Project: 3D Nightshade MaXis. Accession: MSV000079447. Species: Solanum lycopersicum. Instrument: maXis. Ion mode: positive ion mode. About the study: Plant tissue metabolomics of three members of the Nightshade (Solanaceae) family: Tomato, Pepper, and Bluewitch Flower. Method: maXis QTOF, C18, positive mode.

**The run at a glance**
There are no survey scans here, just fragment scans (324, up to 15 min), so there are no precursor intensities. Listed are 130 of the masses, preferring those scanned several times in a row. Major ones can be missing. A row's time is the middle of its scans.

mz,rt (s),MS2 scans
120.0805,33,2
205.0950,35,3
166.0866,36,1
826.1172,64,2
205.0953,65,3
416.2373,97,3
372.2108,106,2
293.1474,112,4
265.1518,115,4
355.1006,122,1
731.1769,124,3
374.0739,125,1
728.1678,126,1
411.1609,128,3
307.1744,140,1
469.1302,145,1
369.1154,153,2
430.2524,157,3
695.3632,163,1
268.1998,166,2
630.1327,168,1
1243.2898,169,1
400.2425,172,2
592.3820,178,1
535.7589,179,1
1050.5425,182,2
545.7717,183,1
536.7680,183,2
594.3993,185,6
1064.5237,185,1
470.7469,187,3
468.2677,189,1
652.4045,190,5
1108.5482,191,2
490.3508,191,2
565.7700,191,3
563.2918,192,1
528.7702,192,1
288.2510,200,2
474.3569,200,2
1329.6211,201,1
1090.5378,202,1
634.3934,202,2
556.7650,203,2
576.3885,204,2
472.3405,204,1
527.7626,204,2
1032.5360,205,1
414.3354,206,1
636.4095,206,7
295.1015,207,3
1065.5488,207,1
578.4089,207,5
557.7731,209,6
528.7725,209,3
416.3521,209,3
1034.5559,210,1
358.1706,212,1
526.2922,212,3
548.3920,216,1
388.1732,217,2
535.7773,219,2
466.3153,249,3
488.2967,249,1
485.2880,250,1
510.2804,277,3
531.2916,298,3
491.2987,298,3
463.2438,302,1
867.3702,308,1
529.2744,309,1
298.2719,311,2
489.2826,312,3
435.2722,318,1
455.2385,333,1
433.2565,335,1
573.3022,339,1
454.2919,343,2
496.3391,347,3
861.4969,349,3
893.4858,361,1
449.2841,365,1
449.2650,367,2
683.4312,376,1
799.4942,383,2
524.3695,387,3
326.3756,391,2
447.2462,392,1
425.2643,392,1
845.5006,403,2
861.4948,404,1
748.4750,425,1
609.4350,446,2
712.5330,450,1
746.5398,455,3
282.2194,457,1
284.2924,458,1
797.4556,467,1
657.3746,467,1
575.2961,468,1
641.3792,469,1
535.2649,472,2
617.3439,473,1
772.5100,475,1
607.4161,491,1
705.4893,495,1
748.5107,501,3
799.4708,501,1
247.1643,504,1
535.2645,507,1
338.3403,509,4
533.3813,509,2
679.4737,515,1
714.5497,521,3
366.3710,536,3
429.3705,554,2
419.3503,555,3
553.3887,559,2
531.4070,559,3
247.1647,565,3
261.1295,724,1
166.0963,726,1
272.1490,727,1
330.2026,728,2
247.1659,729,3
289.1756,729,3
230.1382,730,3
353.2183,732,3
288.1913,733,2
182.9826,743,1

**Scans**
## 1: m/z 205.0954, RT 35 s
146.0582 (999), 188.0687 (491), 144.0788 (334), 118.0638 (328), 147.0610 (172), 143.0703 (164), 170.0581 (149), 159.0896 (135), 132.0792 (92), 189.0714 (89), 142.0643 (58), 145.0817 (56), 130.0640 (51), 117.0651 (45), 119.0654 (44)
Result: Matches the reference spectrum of Tryptophan. Formula C11H12N2O2, ion [M+H]+, structure NC(Cc1c[nH]c2ccccc12)C(=O)O. Class: Indoles and derivatives.
Peaks:
  m/z 188.0687 C11H10NO2+ loss of NH3
  m/z 170.0581 C11H8NO+ loss of H2O + NH3
  m/z 159.0896 C10H11N2+ tryptophan immonium
  m/z 146.0582 C9H8NO+ loss of C2H5NO
  m/z 144.0788 C10H10N+ loss of CH3NO2
  m/z 142.0643 C10H8N+ loss of CH5NO2
  m/z 132.0792 C9H10N+ from *Cc1c[nH]c2ccccc12
  m/z 130.0640 C9H8N+ indolylmethyl (quinolinium)
  m/z 118.0638 C8H8N+ from *c1c[nH]c2ccccc12
  m/z 117.0651 C4H9N2O2+ loss of C7H4

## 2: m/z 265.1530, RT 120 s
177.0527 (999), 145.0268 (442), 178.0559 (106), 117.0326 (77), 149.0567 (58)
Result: [M+H]+ of Feruloylputrescine (C14H20N2O3); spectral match. COc1cc(C=CC(=O)NCCCCN)ccc1O. Compound class: Cinnamic acids and derivatives.
Peaks:
  m/z 177.0527 C10H9O3+ feruloyl acylium
  m/z 149.0567 C9H9O2+ from *C=Cc1ccc(O)c(OC)c1
  m/z 145.0268 C9H5O2+
  m/z 117.0326 C8H5O+ loss of C6H16N2O2

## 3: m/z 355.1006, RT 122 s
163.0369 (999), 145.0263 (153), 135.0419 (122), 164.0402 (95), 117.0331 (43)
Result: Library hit: Chlorogenic Acid; C16H18O9; [M+H]+; O=C(C=Cc1ccc(O)c(O)c1)OC1CC(O)(C(=O)O)CC(O)C1O. Alternative with the same formula: Cryptochlorogenic acid (O=C(C=Cc1ccc(O)c(O)c1)OC1C(O)CC(O)(C(=O)O)CC1O). Belongs to Organic oxygen compounds > Organooxygen compounds.
Peaks:
  m/z 163.0369 C9H7O3+ loss of C7H12O6
  m/z 145.0263 C9H5O2+
  m/z 135.0419 C8H7O2+
  m/z 117.0331 C8H5O+

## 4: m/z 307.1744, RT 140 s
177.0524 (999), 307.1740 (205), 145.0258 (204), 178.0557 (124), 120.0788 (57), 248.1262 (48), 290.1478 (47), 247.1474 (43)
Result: C15H22N4O3, [M+H]+: Feruloyl agmatine or an isomer (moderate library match). Oc1ccc(C=CC(=O)NCCCCN=C(N)N)cc1OC.
Peaks:
  m/z 307.1740 C15H23N4O3+ precursor
  m/z 290.1478 C15H20N3O3+ loss of NH3
  m/z 248.1262 C14H18NO3+ loss of CH5N3
  m/z 177.0524 C10H9O3+ loss of C5H14N4

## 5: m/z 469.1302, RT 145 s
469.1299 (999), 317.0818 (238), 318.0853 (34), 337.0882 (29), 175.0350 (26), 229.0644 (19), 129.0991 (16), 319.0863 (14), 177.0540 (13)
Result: [M+Na]+ of C19H26O12; probably Gaultherin, COC(=O)c1ccccc1OC1OC(COC2OCC(O)C(O)C2O)C(O)C(O)C1O or a near isomer. Estimated probability 0.89.
Ranked candidates for C19H26O12 [M+Na]+:
  Gaultherin, COC(=O)c1ccccc1OC1OC(COC2OCC(O)C(O)C2O)C(O)C(O)C1O, p=0.40
  something else, p=0.60
Peaks:
  m/z 469.1299 C19H26NaO12+ precursor
  m/z 177.0540 C10H9O3+
  m/z 175.0350 C8H8NaO3+

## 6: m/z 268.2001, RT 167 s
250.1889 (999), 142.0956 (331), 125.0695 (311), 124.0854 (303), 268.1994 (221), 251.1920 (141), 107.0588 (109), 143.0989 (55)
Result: [M+H]+ of C14H25N3O2; best candidate, uncertain: CCCCCCCC(=O)NC(CO)Cc1cnc[nH]1. Estimated probability 0.62.
Ranked candidates for C14H25N3O2 [M+H]+:
  CCCCCCCC(=O)NC(CO)Cc1cnc[nH]1, p=0.62
  something else, p=0.38
Peaks:
  m/z 268.1994 C14H26N3O2+ precursor
  m/z 250.1889 C14H24N3O+ loss of H2O
  m/z 142.0956 C6H12N3O+ loss of C8H14O
  m/z 125.0695 C6H9N2O+ loss of C8H17NO
  m/z 124.0854 C6H10N3+ loss of C8H16O2
  m/z 107.0588 C6H7N2+ loss of C8H19NO2

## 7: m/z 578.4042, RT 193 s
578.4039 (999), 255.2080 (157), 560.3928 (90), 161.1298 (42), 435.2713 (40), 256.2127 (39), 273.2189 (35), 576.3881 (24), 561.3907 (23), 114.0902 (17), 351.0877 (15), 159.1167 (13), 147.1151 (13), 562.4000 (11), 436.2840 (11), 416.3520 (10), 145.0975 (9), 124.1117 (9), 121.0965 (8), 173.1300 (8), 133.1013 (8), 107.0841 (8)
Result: [M+H]+ of C33H55NO7; a weak lead is CC1CCC2(NC1)OC1CC3C4CCC5CC(OC6OC(CO)C(O)C(O)C6O)CCC5(C)C4CCC3(C)C1C2C or something close to it. Estimated probability 0.56. Likely class: Steroids and steroid derivatives. A better scan would help confirm this.
Peaks:
  m/z 578.4039 C33H56NO7+ precursor
  m/z 560.3928 C33H54NO6+ loss of H2O
  m/z 435.2713 C25H39O6+ loss of C8H17NO
  m/z 416.3520 C27H46NO2+ loss of C6H10O5
  m/z 273.2189 C19H29O+
  m/z 255.2080 C19H27+
  m/z 173.1300 C13H17+
  m/z 161.1298 C12H17+
  m/z 159.1167 C12H15+
  m/z 147.1151 C11H15+
  m/z 133.1013 C10H13+
  m/z 124.1117 C8H14N+
  m/z 114.0902 C6H12NO+
  m/z 107.0841 C8H11+

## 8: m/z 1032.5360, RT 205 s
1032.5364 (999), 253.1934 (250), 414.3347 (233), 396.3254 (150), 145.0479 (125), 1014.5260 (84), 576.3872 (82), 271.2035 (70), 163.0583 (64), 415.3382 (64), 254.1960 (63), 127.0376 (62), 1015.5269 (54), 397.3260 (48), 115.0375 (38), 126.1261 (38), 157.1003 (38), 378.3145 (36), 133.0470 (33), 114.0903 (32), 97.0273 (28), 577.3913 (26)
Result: [M+H]+ of C50H81NO21; probably Dehydrotomatine, CC1CCC2(NC1)OC1CC3C4CC=C5CC(OC6OC(CO)C(OC7OC(CO)C(O)C(OC8OCC(O)C(O)C8O)C7OC7OC(CO)C(O)C(O)C7O)C(O)C6O)CCC5(C)C4CCC3(C)C1C2C or a near isomer. Estimated probability 0.76. Likely class: Steroids and steroid derivatives.
Ranked candidates for C50H81NO21 [M+H]+:
  Dehydrotomatine, CC1CCC2(NC1)OC1CC3C4CC=C5CC(OC6OC(CO)C(OC7OC(CO)C(O)C(OC8OCC(O)C(O)C8O)C7OC7OC(CO)C(O)C(O)C7O)C(O)C6O)CCC5(C)C4CCC3(C)C1C2C, p=0.44
  something else, p=0.56
Peaks:
  m/z 1032.5364 C50H82NO21+ precursor
  m/z 1014.5260 C50H80NO20+ loss of H2O
  m/z 576.3872 C33H54NO7+
  m/z 414.3347 C27H44NO2+
  m/z 396.3254 C27H42NO+
  m/z 271.2035 C19H27O+
  m/z 253.1934 C19H25+
  m/z 163.0583 C6H11O5+
  m/z 157.1003 C12H13+
  m/z 145.0479 C6H9O4+
  m/z 133.0470 C5H9O4+
  m/z 127.0376 C6H7O3+
  m/z 126.1261 C8H16N+
  m/z 115.0375 C5H7O3+
  m/z 114.0903 C6H12NO+
  m/z 97.0273 C5H5O2+

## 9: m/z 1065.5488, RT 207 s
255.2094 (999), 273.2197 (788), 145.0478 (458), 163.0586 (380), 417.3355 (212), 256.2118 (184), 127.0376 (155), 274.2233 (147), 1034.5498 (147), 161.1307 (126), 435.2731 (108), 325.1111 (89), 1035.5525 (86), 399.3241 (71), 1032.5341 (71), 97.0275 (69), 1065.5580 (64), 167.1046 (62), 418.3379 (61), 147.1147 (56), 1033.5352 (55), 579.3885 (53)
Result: Tomatoside A, CC(CCC1(O)OC2CC3C4CCC5CC(OC6OC(CO)C(OC7OC(CO)C(O)C(O)C7OC7OC(CO)C(O)C(O)C7O)C(O)C6O)CCC5(C)C4CCC3(C)C2C1C)COC1OC(CO)C(O)C(O)C1O or a close isomer (C51H86O24, [M+H-H2O]+). Estimated probability 0.94. Likely class: Steroids and steroid derivatives.
Peaks:
  m/z 435.2731 C25H39O6+
  m/z 417.3355 C27H45O3+
  m/z 399.3241 C27H43O2+
  m/z 325.1111 C12H21O10+
  m/z 273.2197 C19H29O+
  m/z 255.2094 C19H27+
  m/z 167.1046 C10H15O2+
  m/z 163.0586 C6H11O5+
  m/z 161.1307 C12H17+
  m/z 147.1147 C11H15+
  m/z 145.0478 C6H9O4+
  m/z 127.0376 C6H7O3+
  m/z 97.0275 C5H5O2+

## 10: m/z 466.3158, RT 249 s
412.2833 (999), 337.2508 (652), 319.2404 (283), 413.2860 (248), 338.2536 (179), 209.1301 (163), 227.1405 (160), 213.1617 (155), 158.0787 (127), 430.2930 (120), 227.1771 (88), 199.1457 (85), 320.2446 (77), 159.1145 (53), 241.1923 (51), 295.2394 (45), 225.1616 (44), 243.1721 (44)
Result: Putatively glycocholic acid (C26H43NO6, [M+H]+): CC(CCC(=O)NCC(=O)O)C1CCC2C3C(O)CC4CC(O)CCC4(C)C3CC(O)C12C.
Peaks:
  m/z 430.2930 C26H40NO4+ loss of 2 H2O
  m/z 412.2833 C26H38NO3+ loss of 3 H2O
  m/z 337.2508 C24H33O+
  m/z 319.2404 C24H31+
  m/z 243.1721 C17H23O+
  m/z 241.1923 C18H25+
  m/z 227.1771 C17H23+
  m/z 227.1405 C16H19O+
  m/z 225.1616 C17H21+
  m/z 213.1617 C16H21+
  m/z 209.1301 C16H17+
  m/z 199.1457 C15H19+
  m/z 159.1145 C12H15+
  m/z 158.0787 C7H12NO3+ from *C(C)CCC(=O)NCC(=O)O

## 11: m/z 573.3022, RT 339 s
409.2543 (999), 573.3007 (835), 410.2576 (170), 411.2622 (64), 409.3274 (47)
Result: Likely the lipid LPI 16:0 (C25H49O12P, [M+H]+). A better scan would help confirm this. Estimated probability 0.81.
Peaks:
  m/z 573.3007 C25H50O12P+ precursor
  m/z 409.2543 C23H37O6+

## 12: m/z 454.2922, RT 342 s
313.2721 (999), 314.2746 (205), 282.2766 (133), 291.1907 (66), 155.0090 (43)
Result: lysophosphatidylethanolamine; LPE 16:0; C21H44NO7P; [M+H]+.
Peaks:
  m/z 313.2721 C19H37O3+ loss of C2H8NO4P
  m/z 291.1907 C18H27O3+
  m/z 282.2766 C18H36NO+ loss of C3H9O6P
  m/z 155.0090 C3H8O5P+

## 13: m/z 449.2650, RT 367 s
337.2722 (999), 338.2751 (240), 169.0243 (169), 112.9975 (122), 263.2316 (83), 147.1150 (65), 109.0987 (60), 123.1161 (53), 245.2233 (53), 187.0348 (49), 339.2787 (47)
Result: [M+H]+ of C22H41O7P; a weak lead is CCCCCC=CCC=CCCCCCCCC(=O)OCC(O)COP(=O)(O)OC or something close to it. Estimated probability 0.60. Likely class: Glycerophospholipids.
Peaks:
  m/z 337.2722 C21H37O3+ loss of CH5O4P
  m/z 245.2233 C18H29+
  m/z 187.0348 C4H12O6P+
  m/z 169.0243 C4H10O5P+
  m/z 147.1150 C11H15+
  m/z 123.1161 C9H15+
  m/z 112.9975 CH6O4P+
  m/z 109.0987 C8H13+

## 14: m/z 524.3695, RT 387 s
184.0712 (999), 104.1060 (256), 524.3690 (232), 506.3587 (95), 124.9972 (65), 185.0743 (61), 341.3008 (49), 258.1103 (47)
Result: Fragments are those of a lysophosphatidylcholine. Mass fits LPC 18:0, C26H54NO7P, as [M+H]+.
Peaks:
  m/z 524.3690 C26H55NO7P+ precursor
  m/z 506.3587 C26H53NO6P+ loss of H2O
  m/z 341.3008 C21H41O3+ loss of C5H14NO4P
  m/z 184.0712 C5H15NO4P+
  m/z 124.9972 C2H6O4P+
  m/z 104.1060 C5H14NO+

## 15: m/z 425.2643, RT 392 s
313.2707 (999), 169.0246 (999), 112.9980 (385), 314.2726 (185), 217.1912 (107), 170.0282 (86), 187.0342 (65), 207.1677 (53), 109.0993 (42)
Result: [M+H]+ of C20H41O7P; a weak lead is CCCCCCCCCCCCCCCC(=O)OCC(O)COP(=O)(O)OC or something close to it. Estimated probability 0.62. Likely class: Glycerophospholipids.
Peaks:
  m/z 313.2707 C19H37O3+ loss of CH5O4P
  m/z 217.1912 C16H25+
  m/z 187.0342 C4H12O6P+
  m/z 169.0246 C4H10O5P+
  m/z 112.9980 CH6O4P+
  m/z 109.0993 C8H13+

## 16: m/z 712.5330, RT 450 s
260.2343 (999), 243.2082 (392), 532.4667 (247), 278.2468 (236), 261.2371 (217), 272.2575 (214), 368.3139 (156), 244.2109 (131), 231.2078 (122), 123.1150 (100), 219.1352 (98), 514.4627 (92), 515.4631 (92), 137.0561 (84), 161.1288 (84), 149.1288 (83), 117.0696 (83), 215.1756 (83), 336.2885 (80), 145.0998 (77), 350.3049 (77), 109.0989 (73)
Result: Tentatively the lipid HexCer 34:3;O3 (C40H73NO9, [M+H]+). Estimated probability 0.55.
Peaks:
  m/z 532.4667 C34H62NO3+ loss of C6H12O6
  m/z 515.4631 C31H63O5+ loss of C9H11NO4
  m/z 368.3139 C22H42NO3+
  m/z 350.3049 C22H40NO2+
  m/z 336.2885 C21H38NO2+
  m/z 278.2468 C18H32NO+
  m/z 272.2575 C16H34NO2+
  m/z 260.2343 C18H30N+
  m/z 243.2082 C18H27+
  m/z 231.2078 C17H27+
  m/z 219.1352 C14H19O2+
  m/z 215.1756 C16H23+
  m/z 145.0998 C11H13+
  m/z 123.1150 C9H15+
  m/z 117.0696 C9H9+
  m/z 109.0989 C8H13+

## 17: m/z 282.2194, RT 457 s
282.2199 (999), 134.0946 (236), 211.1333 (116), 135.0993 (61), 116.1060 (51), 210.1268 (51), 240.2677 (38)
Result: [M+H]+ of C20H27N; best candidate, uncertain: N-phenyl-4-(2,4,4-trimethylpentan-2-yl)aniline, CC(C)(C)CC(C)(C)c1ccc(Nc2ccccc2)cc1. Estimated probability 0.56. Likely class: Benzene and substituted derivatives.
Ranked candidates for C20H27N [M+H]+:
  N-phenyl-4-(2,4,4-trimethylpentan-2-yl)aniline, CC(C)(C)CC(C)(C)c1ccc(Nc2ccccc2)cc1, p=0.56
  DBDPA, CC(C)(C)c1ccc(Nc2ccc(C(C)(C)C)cc2)cc1, p=0.10
  4-(2-methylheptan-2-yl)-N-phenylaniline, CCCCCC(C)(C)c1ccc(Nc2ccccc2)cc1, p=0.06
  something else, p=0.28
Peaks:
  m/z 282.2199 C20H28N+ precursor
  m/z 210.1268 C15H16N+ loss of C5H12
  m/z 134.0946 C9H12N+ loss of C11H16

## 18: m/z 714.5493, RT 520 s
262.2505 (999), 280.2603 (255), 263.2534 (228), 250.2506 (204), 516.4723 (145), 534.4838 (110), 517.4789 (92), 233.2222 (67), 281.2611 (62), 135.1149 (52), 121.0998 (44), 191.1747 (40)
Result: Tentatively the lipid HexCer 34:2;O3 (C40H75NO9, [M+H]+). Estimated probability 0.53.
Peaks:
  m/z 534.4838 C34H64NO3+ loss of C6H12O6
  m/z 517.4789 C31H65O5+ loss of C9H11NO4
  m/z 516.4723 C34H62NO2+ loss of C6H14O7
  m/z 280.2603 C18H34NO+
  m/z 262.2505 C18H32N+
  m/z 250.2506 C17H32N+
  m/z 233.2222 C17H29+
  m/z 135.1149 C10H15+
  m/z 121.0998 C9H13+

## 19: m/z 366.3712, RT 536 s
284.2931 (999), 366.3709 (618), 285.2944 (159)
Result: [M+H]+ of C24H47NO; probably N-cyclohexyloctadecanamide, CCCCCCCCCCCCCCCCCC(=O)NC1CCCCC1 or a near isomer. Estimated probability 0.78. Likely class: Fatty Acyls.
Peaks:
  m/z 366.3709 C24H48NO+ precursor
  m/z 284.2931 C18H38NO+ loss of C6H10

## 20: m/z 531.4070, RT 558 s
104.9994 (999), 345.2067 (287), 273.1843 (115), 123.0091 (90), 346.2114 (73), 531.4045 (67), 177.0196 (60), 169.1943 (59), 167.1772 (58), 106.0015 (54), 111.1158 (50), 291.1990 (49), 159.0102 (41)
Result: Level 3: C30H58O5S | [M+H]+ | CCCCCCCCCCCCOC(=O)CCSCCC(=O)OCCCCCCC(O)CCCCC or isomer The spectrum does not place double bonds or branches. Class: Organic acids and derivatives > Carboxylic acids and derivatives.
Peaks:
  m/z 531.4045 C30H59O5S+ precursor
  m/z 345.2067 C18H33O4S+ loss of C12H26O
  m/z 291.1990 C15H31O3S+
  m/z 177.0196 C6H9O4S+
  m/z 169.1943 C12H25+
  m/z 167.1772 C12H23+
  m/z 159.0102 C6H7O3S+
  m/z 123.0091 C3H7O3S+
  m/z 111.1158 C8H15+
  m/z 104.9994 C3H5O2S+

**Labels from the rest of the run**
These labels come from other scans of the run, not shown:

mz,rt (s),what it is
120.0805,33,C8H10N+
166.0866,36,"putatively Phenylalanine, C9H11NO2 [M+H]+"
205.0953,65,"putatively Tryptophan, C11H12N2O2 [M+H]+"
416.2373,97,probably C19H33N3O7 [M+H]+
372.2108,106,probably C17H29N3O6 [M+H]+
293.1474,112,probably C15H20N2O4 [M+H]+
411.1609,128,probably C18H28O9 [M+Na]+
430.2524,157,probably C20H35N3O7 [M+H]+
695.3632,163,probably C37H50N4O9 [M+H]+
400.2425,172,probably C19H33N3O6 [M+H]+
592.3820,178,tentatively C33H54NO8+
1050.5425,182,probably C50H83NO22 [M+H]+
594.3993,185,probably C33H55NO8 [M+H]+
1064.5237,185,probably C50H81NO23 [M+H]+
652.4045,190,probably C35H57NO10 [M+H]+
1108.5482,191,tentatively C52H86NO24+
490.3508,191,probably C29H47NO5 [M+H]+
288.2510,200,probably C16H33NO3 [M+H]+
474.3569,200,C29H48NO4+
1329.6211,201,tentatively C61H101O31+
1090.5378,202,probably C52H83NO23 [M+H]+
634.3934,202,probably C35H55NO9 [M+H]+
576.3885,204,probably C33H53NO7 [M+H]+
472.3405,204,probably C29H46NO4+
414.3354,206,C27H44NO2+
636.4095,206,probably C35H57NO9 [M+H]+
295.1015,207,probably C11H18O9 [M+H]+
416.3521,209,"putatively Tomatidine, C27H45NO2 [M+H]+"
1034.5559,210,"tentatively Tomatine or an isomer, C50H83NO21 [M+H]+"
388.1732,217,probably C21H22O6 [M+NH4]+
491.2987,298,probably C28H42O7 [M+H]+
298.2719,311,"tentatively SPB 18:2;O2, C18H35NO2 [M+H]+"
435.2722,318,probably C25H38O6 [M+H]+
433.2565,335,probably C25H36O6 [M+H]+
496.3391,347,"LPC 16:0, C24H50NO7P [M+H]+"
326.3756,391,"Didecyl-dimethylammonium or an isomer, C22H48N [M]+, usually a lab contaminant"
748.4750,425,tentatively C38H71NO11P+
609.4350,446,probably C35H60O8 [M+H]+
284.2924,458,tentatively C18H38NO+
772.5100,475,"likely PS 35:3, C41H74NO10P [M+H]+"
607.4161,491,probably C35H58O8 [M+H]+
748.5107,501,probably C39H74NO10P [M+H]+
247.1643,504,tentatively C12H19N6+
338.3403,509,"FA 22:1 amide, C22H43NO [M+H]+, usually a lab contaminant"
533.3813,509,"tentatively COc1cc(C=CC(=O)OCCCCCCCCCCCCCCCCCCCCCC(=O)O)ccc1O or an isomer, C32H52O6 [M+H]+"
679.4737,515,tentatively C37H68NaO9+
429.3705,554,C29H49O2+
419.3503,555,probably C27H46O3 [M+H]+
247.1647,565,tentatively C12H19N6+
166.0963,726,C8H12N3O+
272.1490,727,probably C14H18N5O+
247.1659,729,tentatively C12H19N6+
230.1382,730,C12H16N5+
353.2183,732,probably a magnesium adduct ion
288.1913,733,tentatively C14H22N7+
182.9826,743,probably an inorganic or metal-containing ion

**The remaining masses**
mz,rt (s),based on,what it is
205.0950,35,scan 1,"putatively Tryptophan, C11H12N2O2 [M+H]+"
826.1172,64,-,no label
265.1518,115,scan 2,"putatively Feruloylputrescine, C14H20N2O3 [M+H]+"
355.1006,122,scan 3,"putatively Chlorogenic Acid or an isomer, C16H18O9 [M+H]+"
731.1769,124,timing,probably [2M+Na]+ of the molecule that gives 355.1006 (putatively Chlorogenic Acid or an isomer)
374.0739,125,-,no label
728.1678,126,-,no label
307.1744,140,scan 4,"tentatively Feruloyl agmatine or an isomer, C15H22N4O3 [M+H]+"
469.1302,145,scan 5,"likely Gaultherin or an isomer, C19H26O12 [M+Na]+"
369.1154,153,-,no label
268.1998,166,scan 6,"tentatively CCCCCCCC(=O)NC(CO)Cc1cnc[nH]1, C14H25N3O2 [M+H]+"
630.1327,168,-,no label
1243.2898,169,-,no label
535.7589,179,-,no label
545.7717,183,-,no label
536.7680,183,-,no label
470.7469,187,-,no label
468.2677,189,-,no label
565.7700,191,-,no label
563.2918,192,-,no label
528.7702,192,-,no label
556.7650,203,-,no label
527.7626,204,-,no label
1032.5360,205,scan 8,"likely Dehydrotomatine or an isomer, C50H81NO21 [M+H]+"
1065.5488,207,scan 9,"Tomatoside A or an isomer, C51H86O24 [M+H-H2O]+"
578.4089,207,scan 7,"tentatively CC1CCC2(NC1)OC1CC3C4CCC5CC(OC6OC(CO)C(O)C(O)C6O)CCC5(C)C4CCC3(C)C1C2C or an isomer, C33H55NO7 [M+H]+"
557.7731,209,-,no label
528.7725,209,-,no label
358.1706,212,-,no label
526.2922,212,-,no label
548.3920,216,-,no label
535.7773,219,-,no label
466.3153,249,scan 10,"putatively glycocholic acid, C26H43NO6 [M+H]+"
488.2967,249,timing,probably [M+Na]+ of the molecule that gives 466.3153 (putatively glycocholic acid)
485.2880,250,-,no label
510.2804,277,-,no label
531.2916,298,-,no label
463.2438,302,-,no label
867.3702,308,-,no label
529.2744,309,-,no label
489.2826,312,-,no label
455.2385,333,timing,probably [M+Na]+ of the molecule that gives 433.2565 (C25H36O6)
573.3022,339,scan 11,"likely LPI 16:0, C25H49O12P [M+H]+"
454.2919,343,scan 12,"LPE 16:0, C21H44NO7P [M+H]+"
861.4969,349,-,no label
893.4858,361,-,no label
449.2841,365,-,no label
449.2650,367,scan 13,"tentatively CCCCCC=CCC=CCCCCCCCC(=O)OCC(O)COP(=O)(O)OC or an isomer, C22H41O7P [M+H]+"
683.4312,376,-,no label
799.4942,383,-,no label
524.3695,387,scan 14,"LPC 18:0, C26H54NO7P [M+H]+"
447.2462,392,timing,probably [M+Na]+ of the molecule that gives 425.2643 (tentatively CCCCCCCCCCCCCCCC(=O)OCC(O)COP(=O)(O)OC or an isomer)
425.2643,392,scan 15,"tentatively CCCCCCCCCCCCCCCC(=O)OCC(O)COP(=O)(O)OC or an isomer, C20H41O7P [M+H]+"
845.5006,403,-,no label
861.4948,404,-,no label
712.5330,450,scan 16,"tentatively HexCer 34:3;O3, C40H73NO9 [M+H]+"
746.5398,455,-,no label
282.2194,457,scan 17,"tentatively N-phenyl-4-(2,4,4-trimethylpentan-2-yl)aniline, C20H27N [M+H]+, usually a lab contaminant"
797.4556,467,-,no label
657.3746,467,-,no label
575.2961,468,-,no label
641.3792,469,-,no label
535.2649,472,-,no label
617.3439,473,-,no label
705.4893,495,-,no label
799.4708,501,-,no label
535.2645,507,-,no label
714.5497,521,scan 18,"tentatively HexCer 34:2;O3, C40H75NO9 [M+H]+"
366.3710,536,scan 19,"likely N-cyclohexyloctadecanamide or an isomer, C24H47NO [M+H]+, usually a lab contaminant"
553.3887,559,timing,"probably [M+Na]+ of the molecule that gives 531.4070 (tentatively CCCCCCCCCCCCOC(=O)CCSCCC(=O)OCCCCCCC(O)CCCCC or an isomer), usually a lab contaminant"
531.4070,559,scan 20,"tentatively CCCCCCCCCCCCOC(=O)CCSCCC(=O)OCCCCCCC(O)CCCCC or an isomer, C30H58O5S [M+H]+, usually a lab contaminant"
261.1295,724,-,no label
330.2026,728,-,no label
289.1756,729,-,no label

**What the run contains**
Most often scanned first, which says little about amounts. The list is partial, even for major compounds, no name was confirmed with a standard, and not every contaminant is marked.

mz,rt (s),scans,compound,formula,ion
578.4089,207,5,tentatively CC1CCC2(NC1)OC1CC3C4CCC5CC(OC6OC(CO)C(O)C(O)C6O)CCC5(C)C4CCC3(C)C1C2C or an isomer,C33H55NO7,[M+H]+
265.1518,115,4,putatively Feruloylputrescine,C14H20N2O3,[M+H]+
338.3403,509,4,"FA 22:1 amide, usually a lab contaminant",C22H43NO,[M+H]+
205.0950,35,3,putatively Tryptophan,C11H12N2O2,[M+H]+
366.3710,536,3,"likely N-cyclohexyloctadecanamide or an isomer, usually a lab contaminant",C24H47NO,[M+H]+
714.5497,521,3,tentatively HexCer 34:2;O3,C40H75NO9,[M+H]+
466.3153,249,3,putatively glycocholic acid,C26H43NO6,[M+H]+
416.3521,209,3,putatively Tomatidine,C27H45NO2,[M+H]+
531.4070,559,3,"tentatively CCCCCCCCCCCCOC(=O)CCSCCC(=O)OCCCCCCC(O)CCCCC or an isomer, usually a lab contaminant",C30H58O5S,[M+H]+
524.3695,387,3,LPC 18:0,C26H54NO7P,[M+H]+
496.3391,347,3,LPC 16:0,C24H50NO7P,[M+H]+
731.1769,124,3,putatively Chlorogenic Acid or an isomer,C16H18O9,probably [2M+Na]+
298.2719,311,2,tentatively SPB 18:2;O2,C18H35NO2,[M+H]+
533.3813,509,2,tentatively COc1cc(C=CC(=O)OCCCCCCCCCCCCCCCCCCCCCC(=O)O)ccc1O or an isomer,C32H52O6,[M+H]+
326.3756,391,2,"Didecyl-dimethylammonium or an isomer, usually a lab contaminant",C22H48N,[M]+
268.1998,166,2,tentatively CCCCCCCC(=O)NC(CO)Cc1cnc[nH]1,C14H25N3O2,[M+H]+
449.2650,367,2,tentatively CCCCCC=CCC=CCCCCCCCC(=O)OCC(O)COP(=O)(O)OC or an isomer,C22H41O7P,[M+H]+
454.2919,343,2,LPE 16:0,C21H44NO7P,[M+H]+
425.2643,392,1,tentatively CCCCCCCCCCCCCCCC(=O)OCC(O)COP(=O)(O)OC or an isomer,C20H41O7P,[M+H]+
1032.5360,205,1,likely Dehydrotomatine or an isomer,C50H81NO21,[M+H]+
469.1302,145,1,likely Gaultherin or an isomer,C19H26O12,[M+Na]+
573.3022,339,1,likely LPI 16:0,C25H49O12P,[M+H]+
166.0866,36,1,putatively Phenylalanine,C9H11NO2,[M+H]+
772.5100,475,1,likely PS 35:3,C41H74NO10P,[M+H]+
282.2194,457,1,"tentatively N-phenyl-4-(2,4,4-trimethylpentan-2-yl)aniline, usually a lab contaminant",C20H27N,[M+H]+
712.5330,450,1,tentatively HexCer 34:3;O3,C40H73NO9,[M+H]+
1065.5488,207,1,Tomatoside A or an isomer,C51H86O24,[M+H-H2O]+
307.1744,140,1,tentatively Feruloyl agmatine or an isomer,C15H22N4O3,[M+H]+
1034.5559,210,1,tentatively Tomatine or an isomer,C50H83NO21,[M+H]+